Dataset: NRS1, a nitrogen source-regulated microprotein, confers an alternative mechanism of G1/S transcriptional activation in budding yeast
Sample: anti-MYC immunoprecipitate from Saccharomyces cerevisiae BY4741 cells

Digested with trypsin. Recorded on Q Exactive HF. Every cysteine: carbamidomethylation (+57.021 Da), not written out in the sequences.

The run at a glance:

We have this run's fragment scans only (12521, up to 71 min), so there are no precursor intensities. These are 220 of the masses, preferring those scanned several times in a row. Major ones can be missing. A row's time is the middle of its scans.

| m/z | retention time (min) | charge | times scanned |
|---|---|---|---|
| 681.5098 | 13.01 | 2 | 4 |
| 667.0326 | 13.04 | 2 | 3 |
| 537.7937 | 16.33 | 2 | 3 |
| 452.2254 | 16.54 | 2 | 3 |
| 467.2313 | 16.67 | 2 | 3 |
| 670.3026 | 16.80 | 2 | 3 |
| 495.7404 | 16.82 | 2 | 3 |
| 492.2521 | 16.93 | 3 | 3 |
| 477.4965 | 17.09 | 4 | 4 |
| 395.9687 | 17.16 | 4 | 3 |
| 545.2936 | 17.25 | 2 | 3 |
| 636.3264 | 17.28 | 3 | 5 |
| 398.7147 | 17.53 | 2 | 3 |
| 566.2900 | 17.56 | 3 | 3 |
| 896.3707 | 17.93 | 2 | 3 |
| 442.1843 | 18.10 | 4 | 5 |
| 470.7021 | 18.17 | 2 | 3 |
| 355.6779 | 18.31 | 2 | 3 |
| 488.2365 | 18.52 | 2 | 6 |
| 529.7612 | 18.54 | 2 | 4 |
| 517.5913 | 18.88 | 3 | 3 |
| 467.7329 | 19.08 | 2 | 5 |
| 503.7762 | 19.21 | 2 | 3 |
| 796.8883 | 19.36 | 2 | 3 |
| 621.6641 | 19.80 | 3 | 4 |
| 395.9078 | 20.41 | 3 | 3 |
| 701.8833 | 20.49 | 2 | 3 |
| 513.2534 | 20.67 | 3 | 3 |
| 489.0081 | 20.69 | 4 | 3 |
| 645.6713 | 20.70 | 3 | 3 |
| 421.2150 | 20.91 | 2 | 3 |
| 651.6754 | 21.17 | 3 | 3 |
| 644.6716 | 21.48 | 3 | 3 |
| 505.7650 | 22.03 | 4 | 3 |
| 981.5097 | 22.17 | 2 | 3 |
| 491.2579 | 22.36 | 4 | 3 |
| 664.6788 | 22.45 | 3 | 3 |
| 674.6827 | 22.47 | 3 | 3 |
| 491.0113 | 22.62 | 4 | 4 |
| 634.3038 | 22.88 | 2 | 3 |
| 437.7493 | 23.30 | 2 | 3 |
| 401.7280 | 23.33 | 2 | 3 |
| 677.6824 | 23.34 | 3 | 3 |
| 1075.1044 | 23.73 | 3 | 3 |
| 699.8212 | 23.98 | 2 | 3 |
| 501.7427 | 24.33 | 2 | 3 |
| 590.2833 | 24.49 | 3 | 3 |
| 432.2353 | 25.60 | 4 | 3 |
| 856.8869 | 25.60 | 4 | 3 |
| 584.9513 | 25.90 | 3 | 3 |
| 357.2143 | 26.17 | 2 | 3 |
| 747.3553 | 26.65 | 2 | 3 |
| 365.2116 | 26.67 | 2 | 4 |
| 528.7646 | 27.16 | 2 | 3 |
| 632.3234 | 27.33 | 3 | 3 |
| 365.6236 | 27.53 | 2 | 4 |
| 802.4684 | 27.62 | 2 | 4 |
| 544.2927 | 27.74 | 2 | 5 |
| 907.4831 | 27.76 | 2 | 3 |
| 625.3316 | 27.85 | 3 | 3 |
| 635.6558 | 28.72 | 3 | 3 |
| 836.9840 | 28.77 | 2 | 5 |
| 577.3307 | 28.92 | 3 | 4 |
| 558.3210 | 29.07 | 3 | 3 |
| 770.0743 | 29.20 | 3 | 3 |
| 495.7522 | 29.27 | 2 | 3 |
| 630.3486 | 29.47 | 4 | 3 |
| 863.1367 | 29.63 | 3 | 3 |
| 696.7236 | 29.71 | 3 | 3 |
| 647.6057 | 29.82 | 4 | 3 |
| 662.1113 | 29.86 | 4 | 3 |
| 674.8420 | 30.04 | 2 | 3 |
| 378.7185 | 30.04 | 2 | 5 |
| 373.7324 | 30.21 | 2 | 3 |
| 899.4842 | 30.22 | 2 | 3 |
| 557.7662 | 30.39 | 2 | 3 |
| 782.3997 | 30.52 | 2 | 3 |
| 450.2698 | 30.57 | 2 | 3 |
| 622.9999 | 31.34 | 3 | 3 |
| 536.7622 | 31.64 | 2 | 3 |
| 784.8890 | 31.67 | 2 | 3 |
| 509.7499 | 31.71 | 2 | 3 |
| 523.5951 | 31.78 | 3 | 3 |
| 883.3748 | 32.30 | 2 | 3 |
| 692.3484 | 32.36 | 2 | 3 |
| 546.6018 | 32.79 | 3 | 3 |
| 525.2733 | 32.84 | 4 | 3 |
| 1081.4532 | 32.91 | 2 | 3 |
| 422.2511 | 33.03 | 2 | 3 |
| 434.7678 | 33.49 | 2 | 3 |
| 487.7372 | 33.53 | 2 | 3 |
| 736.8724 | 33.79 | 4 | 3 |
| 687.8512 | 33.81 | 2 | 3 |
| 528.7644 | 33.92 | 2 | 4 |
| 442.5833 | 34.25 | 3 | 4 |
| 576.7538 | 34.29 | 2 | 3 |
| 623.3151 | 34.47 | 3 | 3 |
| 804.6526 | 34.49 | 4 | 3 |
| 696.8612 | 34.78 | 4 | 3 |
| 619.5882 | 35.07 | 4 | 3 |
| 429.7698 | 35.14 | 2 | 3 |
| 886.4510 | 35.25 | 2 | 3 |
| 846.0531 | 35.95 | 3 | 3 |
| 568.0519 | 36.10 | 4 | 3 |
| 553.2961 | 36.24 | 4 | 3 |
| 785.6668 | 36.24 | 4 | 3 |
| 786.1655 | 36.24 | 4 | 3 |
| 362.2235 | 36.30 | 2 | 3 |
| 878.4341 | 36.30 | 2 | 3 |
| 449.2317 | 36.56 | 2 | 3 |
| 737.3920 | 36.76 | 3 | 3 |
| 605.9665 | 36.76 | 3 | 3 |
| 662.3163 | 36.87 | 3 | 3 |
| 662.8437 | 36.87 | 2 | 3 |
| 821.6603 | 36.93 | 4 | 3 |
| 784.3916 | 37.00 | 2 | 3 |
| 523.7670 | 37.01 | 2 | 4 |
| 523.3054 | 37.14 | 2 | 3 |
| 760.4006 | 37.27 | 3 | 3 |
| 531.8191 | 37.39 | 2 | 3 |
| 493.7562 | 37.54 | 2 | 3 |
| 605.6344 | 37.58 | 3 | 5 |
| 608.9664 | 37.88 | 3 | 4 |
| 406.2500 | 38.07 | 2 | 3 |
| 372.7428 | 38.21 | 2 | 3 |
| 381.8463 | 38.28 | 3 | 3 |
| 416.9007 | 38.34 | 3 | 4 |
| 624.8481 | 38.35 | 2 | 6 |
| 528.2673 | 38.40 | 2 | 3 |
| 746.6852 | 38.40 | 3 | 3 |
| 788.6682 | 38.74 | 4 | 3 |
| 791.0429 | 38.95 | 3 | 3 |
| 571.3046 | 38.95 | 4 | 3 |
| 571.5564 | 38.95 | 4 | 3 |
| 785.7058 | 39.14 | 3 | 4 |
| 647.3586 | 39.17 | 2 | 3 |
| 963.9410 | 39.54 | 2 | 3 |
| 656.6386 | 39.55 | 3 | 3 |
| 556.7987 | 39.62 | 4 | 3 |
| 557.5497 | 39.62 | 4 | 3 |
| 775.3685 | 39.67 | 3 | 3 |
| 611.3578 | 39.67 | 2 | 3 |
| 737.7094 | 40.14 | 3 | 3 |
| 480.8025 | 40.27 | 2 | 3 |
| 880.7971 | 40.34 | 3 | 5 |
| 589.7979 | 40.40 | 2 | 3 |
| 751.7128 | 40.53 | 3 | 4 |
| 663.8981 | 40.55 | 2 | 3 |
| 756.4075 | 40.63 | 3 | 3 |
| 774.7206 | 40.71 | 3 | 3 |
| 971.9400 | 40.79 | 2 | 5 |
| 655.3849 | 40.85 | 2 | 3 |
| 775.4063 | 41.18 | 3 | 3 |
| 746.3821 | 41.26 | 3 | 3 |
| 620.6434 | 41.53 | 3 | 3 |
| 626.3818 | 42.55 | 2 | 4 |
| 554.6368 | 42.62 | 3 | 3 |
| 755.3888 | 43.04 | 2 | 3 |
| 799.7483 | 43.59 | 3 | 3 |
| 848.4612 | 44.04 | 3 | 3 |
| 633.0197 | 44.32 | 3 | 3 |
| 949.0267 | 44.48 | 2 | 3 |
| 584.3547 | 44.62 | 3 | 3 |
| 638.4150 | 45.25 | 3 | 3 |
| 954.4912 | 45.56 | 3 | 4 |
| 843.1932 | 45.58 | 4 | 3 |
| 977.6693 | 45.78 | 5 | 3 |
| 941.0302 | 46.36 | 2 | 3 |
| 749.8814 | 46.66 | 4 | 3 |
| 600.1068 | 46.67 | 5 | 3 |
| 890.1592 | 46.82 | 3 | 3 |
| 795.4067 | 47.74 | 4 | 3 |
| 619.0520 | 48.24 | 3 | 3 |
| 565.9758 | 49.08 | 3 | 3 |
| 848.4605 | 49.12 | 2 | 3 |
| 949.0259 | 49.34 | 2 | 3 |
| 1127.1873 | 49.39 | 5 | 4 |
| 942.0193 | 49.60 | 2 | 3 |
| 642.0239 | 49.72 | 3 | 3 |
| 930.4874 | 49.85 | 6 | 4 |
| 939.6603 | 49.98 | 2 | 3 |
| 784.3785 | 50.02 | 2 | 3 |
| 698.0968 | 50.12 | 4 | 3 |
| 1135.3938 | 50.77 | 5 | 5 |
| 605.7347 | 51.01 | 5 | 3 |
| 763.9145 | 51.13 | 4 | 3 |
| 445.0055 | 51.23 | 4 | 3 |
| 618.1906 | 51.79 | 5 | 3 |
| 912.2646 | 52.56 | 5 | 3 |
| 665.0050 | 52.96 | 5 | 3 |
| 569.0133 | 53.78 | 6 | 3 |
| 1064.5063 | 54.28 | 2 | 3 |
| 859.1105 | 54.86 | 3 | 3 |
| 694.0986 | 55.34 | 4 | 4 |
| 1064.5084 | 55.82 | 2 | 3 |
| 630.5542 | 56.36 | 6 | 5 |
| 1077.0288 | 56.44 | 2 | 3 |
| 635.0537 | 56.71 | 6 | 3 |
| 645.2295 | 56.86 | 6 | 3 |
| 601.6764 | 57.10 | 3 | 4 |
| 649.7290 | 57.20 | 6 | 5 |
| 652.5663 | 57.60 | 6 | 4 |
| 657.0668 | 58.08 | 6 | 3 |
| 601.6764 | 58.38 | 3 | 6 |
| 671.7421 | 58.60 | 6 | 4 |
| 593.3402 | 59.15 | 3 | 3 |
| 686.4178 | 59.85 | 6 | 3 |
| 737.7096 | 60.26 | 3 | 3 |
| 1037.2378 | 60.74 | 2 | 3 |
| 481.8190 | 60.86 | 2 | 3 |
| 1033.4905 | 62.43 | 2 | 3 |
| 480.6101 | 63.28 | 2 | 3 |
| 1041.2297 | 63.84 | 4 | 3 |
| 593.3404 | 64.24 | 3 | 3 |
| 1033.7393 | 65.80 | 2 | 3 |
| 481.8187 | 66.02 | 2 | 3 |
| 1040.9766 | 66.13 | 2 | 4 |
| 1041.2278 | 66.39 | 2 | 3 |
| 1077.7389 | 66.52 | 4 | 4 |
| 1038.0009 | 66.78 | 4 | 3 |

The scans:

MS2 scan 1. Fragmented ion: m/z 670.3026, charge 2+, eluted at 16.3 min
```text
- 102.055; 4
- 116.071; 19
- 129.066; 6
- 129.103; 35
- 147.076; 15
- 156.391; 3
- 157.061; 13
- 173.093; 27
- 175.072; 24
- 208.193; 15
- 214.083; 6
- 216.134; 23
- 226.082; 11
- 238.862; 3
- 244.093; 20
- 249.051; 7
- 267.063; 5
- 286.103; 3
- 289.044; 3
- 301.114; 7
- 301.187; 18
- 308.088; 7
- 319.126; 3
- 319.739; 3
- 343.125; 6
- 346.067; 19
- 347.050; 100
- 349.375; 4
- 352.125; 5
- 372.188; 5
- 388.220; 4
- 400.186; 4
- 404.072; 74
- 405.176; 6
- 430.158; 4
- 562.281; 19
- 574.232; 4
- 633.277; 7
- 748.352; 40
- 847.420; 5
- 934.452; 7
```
Top candidate: SSSSGSVGESSSKGP (0.98)
Source protein: Keratin, type I cytoskeletal 10 (KRT10, P13645, Homo sapiens) (or a close relative), a common contaminant
Fragment matches:
116.071 → y1
173.093 → y2
301.187 → y3
388.220 → y4
562.281 → y6
748.352 → y8
847.420 → y9
934.452 → y10
175.072 → b2
157.061 → b2-H2O
244.093 → b3-H2O
147.076 → a2
319.126 → internal-SSSG
102.055 → imm. E

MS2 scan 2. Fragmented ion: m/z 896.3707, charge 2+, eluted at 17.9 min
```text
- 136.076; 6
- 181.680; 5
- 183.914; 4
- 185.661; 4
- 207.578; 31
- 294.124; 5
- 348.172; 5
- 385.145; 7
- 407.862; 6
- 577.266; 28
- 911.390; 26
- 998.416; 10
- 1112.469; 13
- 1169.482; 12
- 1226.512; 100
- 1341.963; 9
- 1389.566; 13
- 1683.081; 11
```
Top candidate: GGSGGSYGGGGSGGGYGGGSGSR (0.90)
Source protein: Keratin, type I cytoskeletal 9 (KRT9, P35527, Homo sapiens) (or a close relative), a common contaminant
Fragment matches:
577.266 → y7
911.390 → y11
998.416 → y12
1112.469 → y14
1169.482 → y15
1226.512 → y16
1389.566 → y17
385.145 → b6-H2O
136.076 → imm. Y

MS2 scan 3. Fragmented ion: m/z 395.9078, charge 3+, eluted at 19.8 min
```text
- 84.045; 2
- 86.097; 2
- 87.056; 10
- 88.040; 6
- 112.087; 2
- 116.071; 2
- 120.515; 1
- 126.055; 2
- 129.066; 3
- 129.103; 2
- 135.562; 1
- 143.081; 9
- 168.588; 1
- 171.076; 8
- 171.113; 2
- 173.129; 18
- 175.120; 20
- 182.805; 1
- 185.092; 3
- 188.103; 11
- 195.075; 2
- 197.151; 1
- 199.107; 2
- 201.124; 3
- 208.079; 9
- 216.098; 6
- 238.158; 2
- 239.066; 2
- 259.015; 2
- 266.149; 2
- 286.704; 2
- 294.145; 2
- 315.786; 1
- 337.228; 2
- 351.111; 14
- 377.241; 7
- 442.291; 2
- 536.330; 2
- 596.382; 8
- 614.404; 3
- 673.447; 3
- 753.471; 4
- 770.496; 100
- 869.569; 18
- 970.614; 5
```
Top candidate: NTTVPTIKRR (0.99)
Source protein: Ribosome-associated molecular chaperone SSB2 (SSB2, P40150) (or a close relative)
Fragment matches:
175.120 → y1
286.704 → y4++
673.447 → y5
337.228 → y5++
770.496 → y6
869.569 → y7
970.614 → y8
536.330 → y9++
216.098 → b2
442.291 → y3-NH3
753.471 → y6-NH3
377.241 → y6-NH3++
87.056 → a1
188.103 → a2
171.113 → internal-PT-CO
173.129 → internal-TV-CO
199.107 → internal-PT
201.124 → internal-TV
86.097 → imm. L/I
112.087 → imm. R-NH3

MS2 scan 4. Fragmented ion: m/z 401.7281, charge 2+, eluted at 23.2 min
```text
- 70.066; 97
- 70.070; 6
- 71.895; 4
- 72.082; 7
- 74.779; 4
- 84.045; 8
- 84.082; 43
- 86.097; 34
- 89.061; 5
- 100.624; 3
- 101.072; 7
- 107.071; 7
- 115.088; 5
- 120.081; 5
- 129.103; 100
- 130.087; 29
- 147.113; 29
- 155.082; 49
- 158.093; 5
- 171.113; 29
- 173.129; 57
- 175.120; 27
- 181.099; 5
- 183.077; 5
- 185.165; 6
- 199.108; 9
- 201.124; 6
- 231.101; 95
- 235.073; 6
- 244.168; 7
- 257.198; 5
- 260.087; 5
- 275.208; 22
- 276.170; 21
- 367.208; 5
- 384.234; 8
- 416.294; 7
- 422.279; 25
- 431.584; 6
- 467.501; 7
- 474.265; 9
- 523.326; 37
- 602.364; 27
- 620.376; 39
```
Top candidate: [Gln->pyro-Glu]-QAPTFKK (0.99)
Source protein: Peroxiredoxin TSA1 (TSA1, P34760)
Fragment matches:
147.113 → y1
275.208 → y2
422.279 → y3
523.326 → y4
620.376 → y5
183.077 → b2
129.103 → y1-H2O
130.087 → y1-NH3
257.198 → y2-H2O
602.364 → y5-H2O
84.045 → a1
155.082 → a2
171.113 → internal-PT-CO
181.099 → internal-PT-H2O
199.108 → internal-PT
276.170 → internal-FK
70.066 → imm. P
84.082 → imm. K-NH3
101.072 → imm. Q
120.081 → imm. F

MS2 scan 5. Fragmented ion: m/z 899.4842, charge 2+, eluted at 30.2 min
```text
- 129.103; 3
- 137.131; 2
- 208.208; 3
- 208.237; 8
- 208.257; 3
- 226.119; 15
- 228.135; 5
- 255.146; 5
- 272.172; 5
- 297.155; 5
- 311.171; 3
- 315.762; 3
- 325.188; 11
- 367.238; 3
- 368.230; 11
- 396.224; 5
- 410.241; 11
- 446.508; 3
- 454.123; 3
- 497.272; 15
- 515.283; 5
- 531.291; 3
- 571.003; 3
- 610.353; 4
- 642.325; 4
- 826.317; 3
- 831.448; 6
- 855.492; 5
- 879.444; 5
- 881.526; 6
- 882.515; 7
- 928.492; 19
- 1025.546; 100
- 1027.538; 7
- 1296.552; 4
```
Top candidate: APQVYTIPPPKEQMAK (0.90)
Fragment matches:
831.448 → y7
928.492 → y8
1025.546 → y9
297.155 → b3
396.224 → b4
129.103 → y1-H2O
642.325 → b6-H2O
368.230 → a4
226.119 → internal-PQ
228.135 → internal-QV
325.188 → internal-PQV

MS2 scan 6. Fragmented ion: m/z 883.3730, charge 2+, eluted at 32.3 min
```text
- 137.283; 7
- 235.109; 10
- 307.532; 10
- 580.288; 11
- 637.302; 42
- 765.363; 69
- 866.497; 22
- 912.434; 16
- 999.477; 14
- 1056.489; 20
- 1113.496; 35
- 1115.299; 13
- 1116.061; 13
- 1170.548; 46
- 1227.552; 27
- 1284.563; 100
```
Top candidate: FSSCGGGGGSFGAGGGFGSR (0.99)
Source protein: Keratin, type II cytoskeletal 1 (KRT1, P04264, Homo sapiens) (or a close relative), a common contaminant
Fragment matches:
580.288 → y6
637.302 → y7
765.363 → y9
912.434 → y10
999.477 → y11
1056.489 → y12
1113.496 → y13
1170.548 → y14
1227.552 → y15
1284.563 → y16
235.109 → b2

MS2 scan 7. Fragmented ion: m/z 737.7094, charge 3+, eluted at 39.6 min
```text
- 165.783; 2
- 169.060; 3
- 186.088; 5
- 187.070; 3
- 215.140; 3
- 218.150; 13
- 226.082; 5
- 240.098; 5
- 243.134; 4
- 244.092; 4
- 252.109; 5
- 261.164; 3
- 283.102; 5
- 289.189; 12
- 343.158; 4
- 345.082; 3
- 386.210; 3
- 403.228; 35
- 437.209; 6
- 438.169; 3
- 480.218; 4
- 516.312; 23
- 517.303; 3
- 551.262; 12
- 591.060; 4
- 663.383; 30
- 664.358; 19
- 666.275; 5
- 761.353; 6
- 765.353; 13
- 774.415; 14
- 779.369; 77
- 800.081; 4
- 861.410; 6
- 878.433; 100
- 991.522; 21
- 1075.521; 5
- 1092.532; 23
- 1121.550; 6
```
Top candidate: LGEHNIDVLEGNEQFINAAK (0.99)
Source protein: Trypsin (P00761, Sus scrofa), a common contaminant
Fragment matches:
218.150 → y2
289.189 → y3
403.228 → y4
516.312 → y5
663.383 → y6
437.209 → b4
551.262 → b5
779.369 → b7
878.433 → b8
991.522 → b9
386.210 → y4-NH3
774.415 → y7-NH3
761.353 → b7-H2O
861.410 → b8-NH3
169.060 → internal-GE-H2O
186.088 → internal-NA
187.070 → internal-GE
215.140 → internal-LE-CO
226.082 → internal-NE-H2O
243.134 → internal-LE
244.092 → internal-NE
252.109 → internal-HN
480.218 → internal-HNID

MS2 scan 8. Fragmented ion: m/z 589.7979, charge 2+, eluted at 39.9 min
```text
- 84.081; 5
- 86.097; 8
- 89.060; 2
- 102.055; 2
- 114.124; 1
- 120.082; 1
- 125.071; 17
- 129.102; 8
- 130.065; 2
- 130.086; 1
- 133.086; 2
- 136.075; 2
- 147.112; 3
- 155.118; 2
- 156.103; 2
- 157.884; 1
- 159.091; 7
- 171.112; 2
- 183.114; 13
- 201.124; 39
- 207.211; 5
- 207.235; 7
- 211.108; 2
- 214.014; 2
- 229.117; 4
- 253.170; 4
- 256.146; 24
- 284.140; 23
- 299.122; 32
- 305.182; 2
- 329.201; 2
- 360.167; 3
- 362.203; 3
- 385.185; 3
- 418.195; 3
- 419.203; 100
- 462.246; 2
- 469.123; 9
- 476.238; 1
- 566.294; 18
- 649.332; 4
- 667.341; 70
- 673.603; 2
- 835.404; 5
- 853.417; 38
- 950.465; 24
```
Top candidate: EVPWTFGGGTK (0.99)
Fragment matches:
147.112 → y1
305.182 → y3
362.203 → y4
566.294 → y6
667.341 → y7
853.417 → y8
950.465 → y9
229.117 → b2
129.102 → y1-H2O
130.086 → y1-NH3
649.332 → y7-H2O
835.404 → y8-H2O
211.108 → b2-H2O
102.055 → a1
201.124 → a2
256.146 → internal-PW-CO
284.140 → internal-PW
385.185 → internal-PWT
84.081 → imm. K-NH3
120.082 → imm. F
159.091 → imm. W

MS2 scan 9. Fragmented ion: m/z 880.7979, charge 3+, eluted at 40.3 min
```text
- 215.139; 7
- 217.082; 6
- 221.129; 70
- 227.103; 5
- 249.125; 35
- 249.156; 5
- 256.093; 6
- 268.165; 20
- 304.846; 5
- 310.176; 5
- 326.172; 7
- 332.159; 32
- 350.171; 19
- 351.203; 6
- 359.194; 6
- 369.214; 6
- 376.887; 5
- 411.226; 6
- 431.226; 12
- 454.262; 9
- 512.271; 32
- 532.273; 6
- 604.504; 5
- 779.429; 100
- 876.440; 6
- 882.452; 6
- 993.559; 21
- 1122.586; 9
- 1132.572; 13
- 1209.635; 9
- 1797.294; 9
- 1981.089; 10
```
Top candidate: TFTVTEKPEVIDASELTPAVTTYK (0.90)
Source protein: Immunoglobulin G-binding protein G (spg, P06654, Streptococcus sp.), a common contaminant
Fragment matches:
310.176 → y2
411.226 → y3
512.271 → y4
779.429 → y7
993.559 → y9
1209.635 → y11
249.125 → b2
350.171 → b3
332.159 → b3-H2O
431.226 → b4-H2O
532.273 → b5-H2O
221.129 → a2
215.139 → internal-LT
217.082 → internal-SE
227.103 → internal-PE
268.165 → internal-PAV
326.172 → internal-PEV
359.194 → internal-TEK
369.214 → internal-TPAV

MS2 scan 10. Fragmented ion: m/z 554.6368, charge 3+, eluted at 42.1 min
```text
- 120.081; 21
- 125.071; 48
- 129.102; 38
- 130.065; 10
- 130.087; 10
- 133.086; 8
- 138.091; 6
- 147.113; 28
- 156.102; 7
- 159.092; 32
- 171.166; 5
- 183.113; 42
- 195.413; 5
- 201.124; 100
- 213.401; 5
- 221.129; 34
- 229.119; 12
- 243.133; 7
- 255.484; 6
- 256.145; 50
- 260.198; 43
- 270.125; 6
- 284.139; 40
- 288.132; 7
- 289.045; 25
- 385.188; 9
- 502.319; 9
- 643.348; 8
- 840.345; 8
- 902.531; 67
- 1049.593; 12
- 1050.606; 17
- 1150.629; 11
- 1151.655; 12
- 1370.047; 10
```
Relative to scan 8, this peptide measures about 483.31 Da heavier. Recurring here: scan 8's b2 and y1. Moved by the same mass: that scan's y6 to 1049.593 (y10 here), y7 to 1150.629 (y11 here).
Top candidate: EVPWTFGGGTKLEIK (0.99)
Fragment matches:
147.113 → y1
260.198 → y2
502.319 → y4
902.531 → y9
1049.593 → y10
1150.629 → y11
229.119 → b2
129.102 → y1-H2O
130.087 → y1-NH3
201.124 → a2
243.133 → internal-LE
256.145 → internal-PW-CO
270.125 → internal-WT-H2O
284.139 → internal-PW
288.132 → internal-WT
385.188 → internal-PWT
120.081 → imm. F
159.092 → imm. W

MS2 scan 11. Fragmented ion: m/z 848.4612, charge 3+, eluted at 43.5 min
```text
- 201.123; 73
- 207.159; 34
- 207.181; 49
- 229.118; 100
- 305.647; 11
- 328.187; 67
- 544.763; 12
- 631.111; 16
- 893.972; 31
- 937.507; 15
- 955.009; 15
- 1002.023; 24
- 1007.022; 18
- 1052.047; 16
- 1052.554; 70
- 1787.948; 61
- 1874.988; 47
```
Top candidate: DIVLTQSPASLAVSLGQRATISCR (0.60); anything else (0.40)
Fragment matches:
893.972 → y17++
937.507 → y18++
1052.047 → y20++
229.118 → b2
328.187 → b3
201.123 → a2

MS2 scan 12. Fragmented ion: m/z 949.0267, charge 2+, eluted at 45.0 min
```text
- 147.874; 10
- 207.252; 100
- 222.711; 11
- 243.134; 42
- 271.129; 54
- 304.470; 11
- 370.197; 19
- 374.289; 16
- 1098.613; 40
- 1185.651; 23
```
Top candidate: [Acetyl]-DIVLTQSPASLAVSLGQR (0.60); anything else (0.40)
Fragment matches:
1098.613 → y11
1185.651 → y12
271.129 → b2
370.197 → b3
243.134 → a2

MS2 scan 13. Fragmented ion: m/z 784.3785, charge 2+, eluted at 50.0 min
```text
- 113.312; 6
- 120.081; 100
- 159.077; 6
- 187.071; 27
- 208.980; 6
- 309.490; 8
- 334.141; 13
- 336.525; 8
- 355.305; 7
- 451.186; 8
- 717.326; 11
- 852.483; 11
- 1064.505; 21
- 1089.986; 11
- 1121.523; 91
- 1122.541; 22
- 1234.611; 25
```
Top candidate: DAFLGSFLYEYSR (0.90)
Source protein: Albumin (ALB, P02769, Bos taurus), a common contaminant
Fragment matches:
717.326 → y5
1064.505 → y8
1121.523 → y9
1234.611 → y10
187.071 → b2
334.141 → b3
159.077 → a2
120.081 → imm. F

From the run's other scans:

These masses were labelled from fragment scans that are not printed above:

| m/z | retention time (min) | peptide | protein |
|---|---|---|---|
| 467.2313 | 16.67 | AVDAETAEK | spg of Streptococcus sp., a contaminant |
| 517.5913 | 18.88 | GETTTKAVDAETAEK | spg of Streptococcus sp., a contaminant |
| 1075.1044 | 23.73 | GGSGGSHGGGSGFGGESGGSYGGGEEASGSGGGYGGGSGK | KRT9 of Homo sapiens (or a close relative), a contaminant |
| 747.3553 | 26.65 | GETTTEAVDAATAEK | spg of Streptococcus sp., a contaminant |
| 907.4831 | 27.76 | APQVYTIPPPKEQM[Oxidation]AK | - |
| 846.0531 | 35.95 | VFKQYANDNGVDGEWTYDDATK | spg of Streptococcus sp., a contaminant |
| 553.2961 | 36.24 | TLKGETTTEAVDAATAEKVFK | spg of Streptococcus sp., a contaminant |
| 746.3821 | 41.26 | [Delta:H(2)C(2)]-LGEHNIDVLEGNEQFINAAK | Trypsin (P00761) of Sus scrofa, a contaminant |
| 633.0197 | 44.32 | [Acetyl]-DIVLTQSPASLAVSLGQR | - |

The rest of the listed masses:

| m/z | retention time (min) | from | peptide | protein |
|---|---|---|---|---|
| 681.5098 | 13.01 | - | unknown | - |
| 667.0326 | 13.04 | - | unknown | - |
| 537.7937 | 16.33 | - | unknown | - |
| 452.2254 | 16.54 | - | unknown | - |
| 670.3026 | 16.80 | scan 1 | SSSSGSVGESSSKGP | KRT10 of Homo sapiens (or a close relative), a contaminant |
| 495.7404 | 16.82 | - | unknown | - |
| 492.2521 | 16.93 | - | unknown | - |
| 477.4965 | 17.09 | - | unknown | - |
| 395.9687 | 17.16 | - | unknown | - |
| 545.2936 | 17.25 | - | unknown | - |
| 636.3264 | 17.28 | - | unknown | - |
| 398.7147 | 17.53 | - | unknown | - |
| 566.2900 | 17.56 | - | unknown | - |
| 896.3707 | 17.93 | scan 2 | GGSGGSYGGGGSGGGYGGGSGSR | KRT9 of Homo sapiens (or a close relative), a contaminant |
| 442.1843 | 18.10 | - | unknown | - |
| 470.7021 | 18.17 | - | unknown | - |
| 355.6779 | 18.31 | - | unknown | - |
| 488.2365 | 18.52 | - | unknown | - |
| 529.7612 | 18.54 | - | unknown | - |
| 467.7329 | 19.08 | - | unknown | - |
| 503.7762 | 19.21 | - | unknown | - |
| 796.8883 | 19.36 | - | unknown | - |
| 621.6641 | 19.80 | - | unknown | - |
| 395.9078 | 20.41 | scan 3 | NTTVPTIKRR | SSB2 (or a close relative) |
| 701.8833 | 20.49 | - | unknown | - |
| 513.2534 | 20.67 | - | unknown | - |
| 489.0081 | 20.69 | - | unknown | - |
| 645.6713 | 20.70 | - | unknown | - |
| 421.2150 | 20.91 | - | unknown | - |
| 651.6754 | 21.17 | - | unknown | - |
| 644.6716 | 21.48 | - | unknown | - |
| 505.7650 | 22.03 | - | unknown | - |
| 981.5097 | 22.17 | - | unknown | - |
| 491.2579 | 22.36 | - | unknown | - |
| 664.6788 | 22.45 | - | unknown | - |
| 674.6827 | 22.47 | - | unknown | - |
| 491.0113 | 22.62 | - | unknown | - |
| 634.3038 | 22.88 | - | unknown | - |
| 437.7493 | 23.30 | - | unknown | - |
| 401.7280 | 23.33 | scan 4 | [Gln->pyro-Glu]-QAPTFKK | TSA1 |
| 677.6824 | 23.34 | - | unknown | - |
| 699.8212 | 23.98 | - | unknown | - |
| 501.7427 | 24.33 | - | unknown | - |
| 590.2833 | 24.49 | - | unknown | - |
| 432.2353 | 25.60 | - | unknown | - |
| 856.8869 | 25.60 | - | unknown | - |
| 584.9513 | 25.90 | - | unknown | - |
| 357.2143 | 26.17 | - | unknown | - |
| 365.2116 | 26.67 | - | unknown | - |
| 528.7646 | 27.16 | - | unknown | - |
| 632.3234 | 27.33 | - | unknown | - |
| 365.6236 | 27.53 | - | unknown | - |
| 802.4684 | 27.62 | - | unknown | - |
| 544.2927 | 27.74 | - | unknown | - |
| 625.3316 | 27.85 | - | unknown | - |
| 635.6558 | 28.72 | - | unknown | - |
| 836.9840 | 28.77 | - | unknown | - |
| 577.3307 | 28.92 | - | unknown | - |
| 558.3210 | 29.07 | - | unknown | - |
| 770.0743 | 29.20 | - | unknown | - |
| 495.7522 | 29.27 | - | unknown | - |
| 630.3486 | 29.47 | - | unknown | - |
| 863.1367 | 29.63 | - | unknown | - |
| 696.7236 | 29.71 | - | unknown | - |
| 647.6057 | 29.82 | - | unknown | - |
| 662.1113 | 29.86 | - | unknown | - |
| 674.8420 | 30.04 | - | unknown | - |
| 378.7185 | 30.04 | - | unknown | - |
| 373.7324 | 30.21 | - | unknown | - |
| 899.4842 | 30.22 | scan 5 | APQVYTIPPPKEQMAK | - |
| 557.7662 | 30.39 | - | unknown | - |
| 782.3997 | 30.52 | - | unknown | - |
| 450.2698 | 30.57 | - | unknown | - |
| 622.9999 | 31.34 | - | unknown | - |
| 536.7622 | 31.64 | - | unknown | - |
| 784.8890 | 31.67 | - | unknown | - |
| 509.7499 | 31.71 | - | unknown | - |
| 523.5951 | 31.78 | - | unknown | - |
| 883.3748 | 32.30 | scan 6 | FSSCGGGGGSFGAGGGFGSR | KRT1 of Homo sapiens (or a close relative), a contaminant |
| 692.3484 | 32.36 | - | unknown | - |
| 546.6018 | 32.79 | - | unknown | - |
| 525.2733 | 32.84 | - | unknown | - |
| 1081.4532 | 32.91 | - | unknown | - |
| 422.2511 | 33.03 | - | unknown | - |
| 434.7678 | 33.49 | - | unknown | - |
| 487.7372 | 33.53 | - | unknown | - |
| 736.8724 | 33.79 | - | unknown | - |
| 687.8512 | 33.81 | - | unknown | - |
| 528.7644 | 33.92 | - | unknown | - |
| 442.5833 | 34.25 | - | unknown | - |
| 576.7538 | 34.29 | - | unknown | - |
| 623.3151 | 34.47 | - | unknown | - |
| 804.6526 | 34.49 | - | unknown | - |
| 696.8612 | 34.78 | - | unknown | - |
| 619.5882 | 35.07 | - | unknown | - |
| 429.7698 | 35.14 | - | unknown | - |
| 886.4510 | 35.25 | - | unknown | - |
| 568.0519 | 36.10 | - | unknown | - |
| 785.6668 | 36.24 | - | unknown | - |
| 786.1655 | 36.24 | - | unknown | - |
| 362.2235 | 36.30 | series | probably a PEG-type polymer or detergent, one of a series 44.026 Da apart in neutral mass | - |
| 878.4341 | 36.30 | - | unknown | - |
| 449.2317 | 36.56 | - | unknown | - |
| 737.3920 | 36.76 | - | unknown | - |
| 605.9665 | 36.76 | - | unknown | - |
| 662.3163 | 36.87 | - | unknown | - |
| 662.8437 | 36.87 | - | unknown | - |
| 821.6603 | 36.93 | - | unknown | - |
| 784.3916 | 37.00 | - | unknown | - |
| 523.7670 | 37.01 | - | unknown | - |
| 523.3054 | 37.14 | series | probably a PEG-type polymer or detergent, one of a series 44.026 Da apart in neutral mass | - |
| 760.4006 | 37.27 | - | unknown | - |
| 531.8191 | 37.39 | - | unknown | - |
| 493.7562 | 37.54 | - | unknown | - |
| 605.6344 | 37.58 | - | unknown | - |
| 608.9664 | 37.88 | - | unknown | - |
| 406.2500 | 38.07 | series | probably a PEG-type polymer or detergent, one of a series 44.026 Da apart in neutral mass | - |
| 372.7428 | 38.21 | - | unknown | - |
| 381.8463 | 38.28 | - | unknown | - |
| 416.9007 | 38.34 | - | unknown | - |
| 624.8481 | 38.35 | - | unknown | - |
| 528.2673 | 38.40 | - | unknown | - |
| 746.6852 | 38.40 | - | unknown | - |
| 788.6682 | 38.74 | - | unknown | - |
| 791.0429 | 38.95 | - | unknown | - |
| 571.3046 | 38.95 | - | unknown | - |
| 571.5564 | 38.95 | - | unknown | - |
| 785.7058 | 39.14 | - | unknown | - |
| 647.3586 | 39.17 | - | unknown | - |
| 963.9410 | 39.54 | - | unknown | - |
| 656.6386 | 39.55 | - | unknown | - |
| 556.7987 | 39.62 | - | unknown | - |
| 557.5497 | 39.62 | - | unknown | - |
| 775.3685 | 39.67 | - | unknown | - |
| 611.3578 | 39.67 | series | probably a PEG-type polymer or detergent, one of a series 44.026 Da apart in neutral mass | - |
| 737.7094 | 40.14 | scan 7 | LGEHNIDVLEGNEQFINAAK | Trypsin (P00761) of Sus scrofa, a contaminant |
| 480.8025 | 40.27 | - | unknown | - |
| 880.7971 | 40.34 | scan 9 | TFTVTEKPEVIDASELTPAVTTYK | spg of Streptococcus sp., a contaminant |
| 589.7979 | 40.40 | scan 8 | EVPWTFGGGTK | - |
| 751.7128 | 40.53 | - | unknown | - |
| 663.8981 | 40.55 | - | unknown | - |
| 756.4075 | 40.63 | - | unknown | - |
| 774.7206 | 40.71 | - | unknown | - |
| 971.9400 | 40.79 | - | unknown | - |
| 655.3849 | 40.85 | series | probably a PEG-type polymer or detergent, one of a series 44.026 Da apart in neutral mass | - |
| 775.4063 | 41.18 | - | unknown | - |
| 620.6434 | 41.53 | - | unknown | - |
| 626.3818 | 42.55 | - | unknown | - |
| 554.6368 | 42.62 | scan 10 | EVPWTFGGGTKLEIK | - |
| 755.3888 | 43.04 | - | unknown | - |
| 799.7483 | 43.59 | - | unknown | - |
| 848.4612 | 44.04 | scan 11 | DIVLTQSPASLAVSLGQRATISCR (uncertain) | - |
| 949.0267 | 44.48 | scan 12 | [Acetyl]-DIVLTQSPASLAVSLGQR (uncertain) | - |
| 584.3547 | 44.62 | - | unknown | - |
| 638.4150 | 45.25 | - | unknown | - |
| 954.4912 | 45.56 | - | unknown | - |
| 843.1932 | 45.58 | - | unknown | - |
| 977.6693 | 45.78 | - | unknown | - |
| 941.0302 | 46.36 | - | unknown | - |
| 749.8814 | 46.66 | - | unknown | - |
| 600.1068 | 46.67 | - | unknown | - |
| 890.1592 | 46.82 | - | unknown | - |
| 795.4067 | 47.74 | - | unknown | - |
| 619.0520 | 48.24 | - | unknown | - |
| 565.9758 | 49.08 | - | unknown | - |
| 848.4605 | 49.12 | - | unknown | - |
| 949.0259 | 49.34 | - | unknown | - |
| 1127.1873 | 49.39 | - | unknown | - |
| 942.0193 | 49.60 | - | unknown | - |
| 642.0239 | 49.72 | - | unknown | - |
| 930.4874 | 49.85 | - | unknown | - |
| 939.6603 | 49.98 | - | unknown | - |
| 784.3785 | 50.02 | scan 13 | DAFLGSFLYEYSR | ALB of Bos taurus, a contaminant |
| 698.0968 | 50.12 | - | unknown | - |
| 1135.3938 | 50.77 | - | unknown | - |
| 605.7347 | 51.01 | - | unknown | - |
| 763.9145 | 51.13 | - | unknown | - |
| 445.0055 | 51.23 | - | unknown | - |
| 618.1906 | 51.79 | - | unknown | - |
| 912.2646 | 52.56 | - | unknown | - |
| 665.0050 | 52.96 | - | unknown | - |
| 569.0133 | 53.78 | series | probably a PEG-type polymer or detergent, one of a series 44.026 Da apart in neutral mass | - |
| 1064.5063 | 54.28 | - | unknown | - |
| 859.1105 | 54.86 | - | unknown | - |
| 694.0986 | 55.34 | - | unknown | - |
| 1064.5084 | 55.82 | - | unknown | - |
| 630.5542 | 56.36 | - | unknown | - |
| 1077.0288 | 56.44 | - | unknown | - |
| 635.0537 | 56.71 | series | probably a PEG-type polymer or detergent, one of a series 44.026 Da apart in neutral mass | - |
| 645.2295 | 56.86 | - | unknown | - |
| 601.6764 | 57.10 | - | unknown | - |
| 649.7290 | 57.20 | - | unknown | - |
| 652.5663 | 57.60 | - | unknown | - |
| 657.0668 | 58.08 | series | probably a PEG-type polymer or detergent, one of a series 44.026 Da apart in neutral mass | - |
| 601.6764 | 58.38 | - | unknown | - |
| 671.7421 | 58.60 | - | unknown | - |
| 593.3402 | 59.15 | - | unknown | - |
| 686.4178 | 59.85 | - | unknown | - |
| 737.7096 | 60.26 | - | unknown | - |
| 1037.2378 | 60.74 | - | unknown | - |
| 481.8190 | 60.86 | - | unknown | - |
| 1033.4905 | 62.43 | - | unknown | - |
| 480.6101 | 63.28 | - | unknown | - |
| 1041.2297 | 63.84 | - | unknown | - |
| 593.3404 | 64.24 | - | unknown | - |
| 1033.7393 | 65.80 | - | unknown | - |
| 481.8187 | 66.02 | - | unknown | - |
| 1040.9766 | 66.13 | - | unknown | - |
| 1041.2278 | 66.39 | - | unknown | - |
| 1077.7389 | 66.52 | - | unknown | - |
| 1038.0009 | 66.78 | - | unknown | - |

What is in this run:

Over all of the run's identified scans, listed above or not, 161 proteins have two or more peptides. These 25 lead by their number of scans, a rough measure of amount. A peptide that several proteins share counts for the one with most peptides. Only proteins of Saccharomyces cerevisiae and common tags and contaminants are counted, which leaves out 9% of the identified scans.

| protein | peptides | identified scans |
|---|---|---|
| Immunoglobulin G-binding protein G (spg, P06654, Streptococcus sp.), a common contaminant | 37 | 120 |
| Enolase 2 (ENO2, P00925) | 26 | 56 |
| Albumin (ALB, P02769, Bos taurus), a common contaminant | 14 | 56 |
| Ribosome-associated molecular chaperone SSB2 (SSB2, P40150) | 34 | 52 |
| Keratin, type I cytoskeletal 9 (KRT9, P35527, Homo sapiens), a common contaminant | 21 | 40 |
| Keratin, type II cytoskeletal 1 (KRT1, P04264, Homo sapiens), a common contaminant | 23 | 38 |
| Heat shock protein SSA2 (SSA2, P10592) | 19 | 36 |
| Keratin, type II cytoskeletal 2 epidermal (KRT2, P35908, Homo sapiens), a common contaminant | 26 | 34 |
| Trypsin (P00761, Sus scrofa), a common contaminant | 6 | 34 |
| Large ribosomal subunit protein uL4A (RPL4A, P10664) | 16 | 30 |
| Keratin, type I cytoskeletal 10 (KRT10, P13645, Homo sapiens), a common contaminant | 20 | 28 |
| Import motor subunit, mitochondrial (SSC1, P0CS90) | 16 | 27 |
| Alcohol dehydrogenase 1 (ADH1, P00330) | 15 | 23 |
| Enolase 1 (ENO1, P00924) | 8 | 21 |
| Large ribosomal subunit protein eL8B (RPL8B, P29453) | 13 | 20 |
| F-actin capping regulator BSP1 (BSP1, Q06604) | 15 | 19 |
| Glyceraldehyde-3-phosphate dehydrogenase 3 (TDH3, P00359) (or a close relative) | 9 | 19 |
| Hemoglobin subunit alpha (HBA, P01966, Bos taurus), a common contaminant | 3 | 18 |
| Pyruvate kinase 1 (CDC19, P00549) | 13 | 17 |
| Small ribosomal subunit protein uS11A (RPS14A, P06367) | 9 | 17 |
| Alpha-S2-casein (CSN1S2, P02663, Bos taurus), a common contaminant | 8 | 16 |
| Fructose-bisphosphate aldolase (FBA1, P14540) | 12 | 15 |
| Large ribosomal subunit protein uL30A (RPL7A, P05737) | 10 | 15 |
| Large ribosomal subunit protein eL13A (RPL13A, Q12690) (or a close relative) | 9 | 15 |
| Hornerin (HRNR, Q86YZ3, Homo sapiens), a common contaminant | 10 | 14 |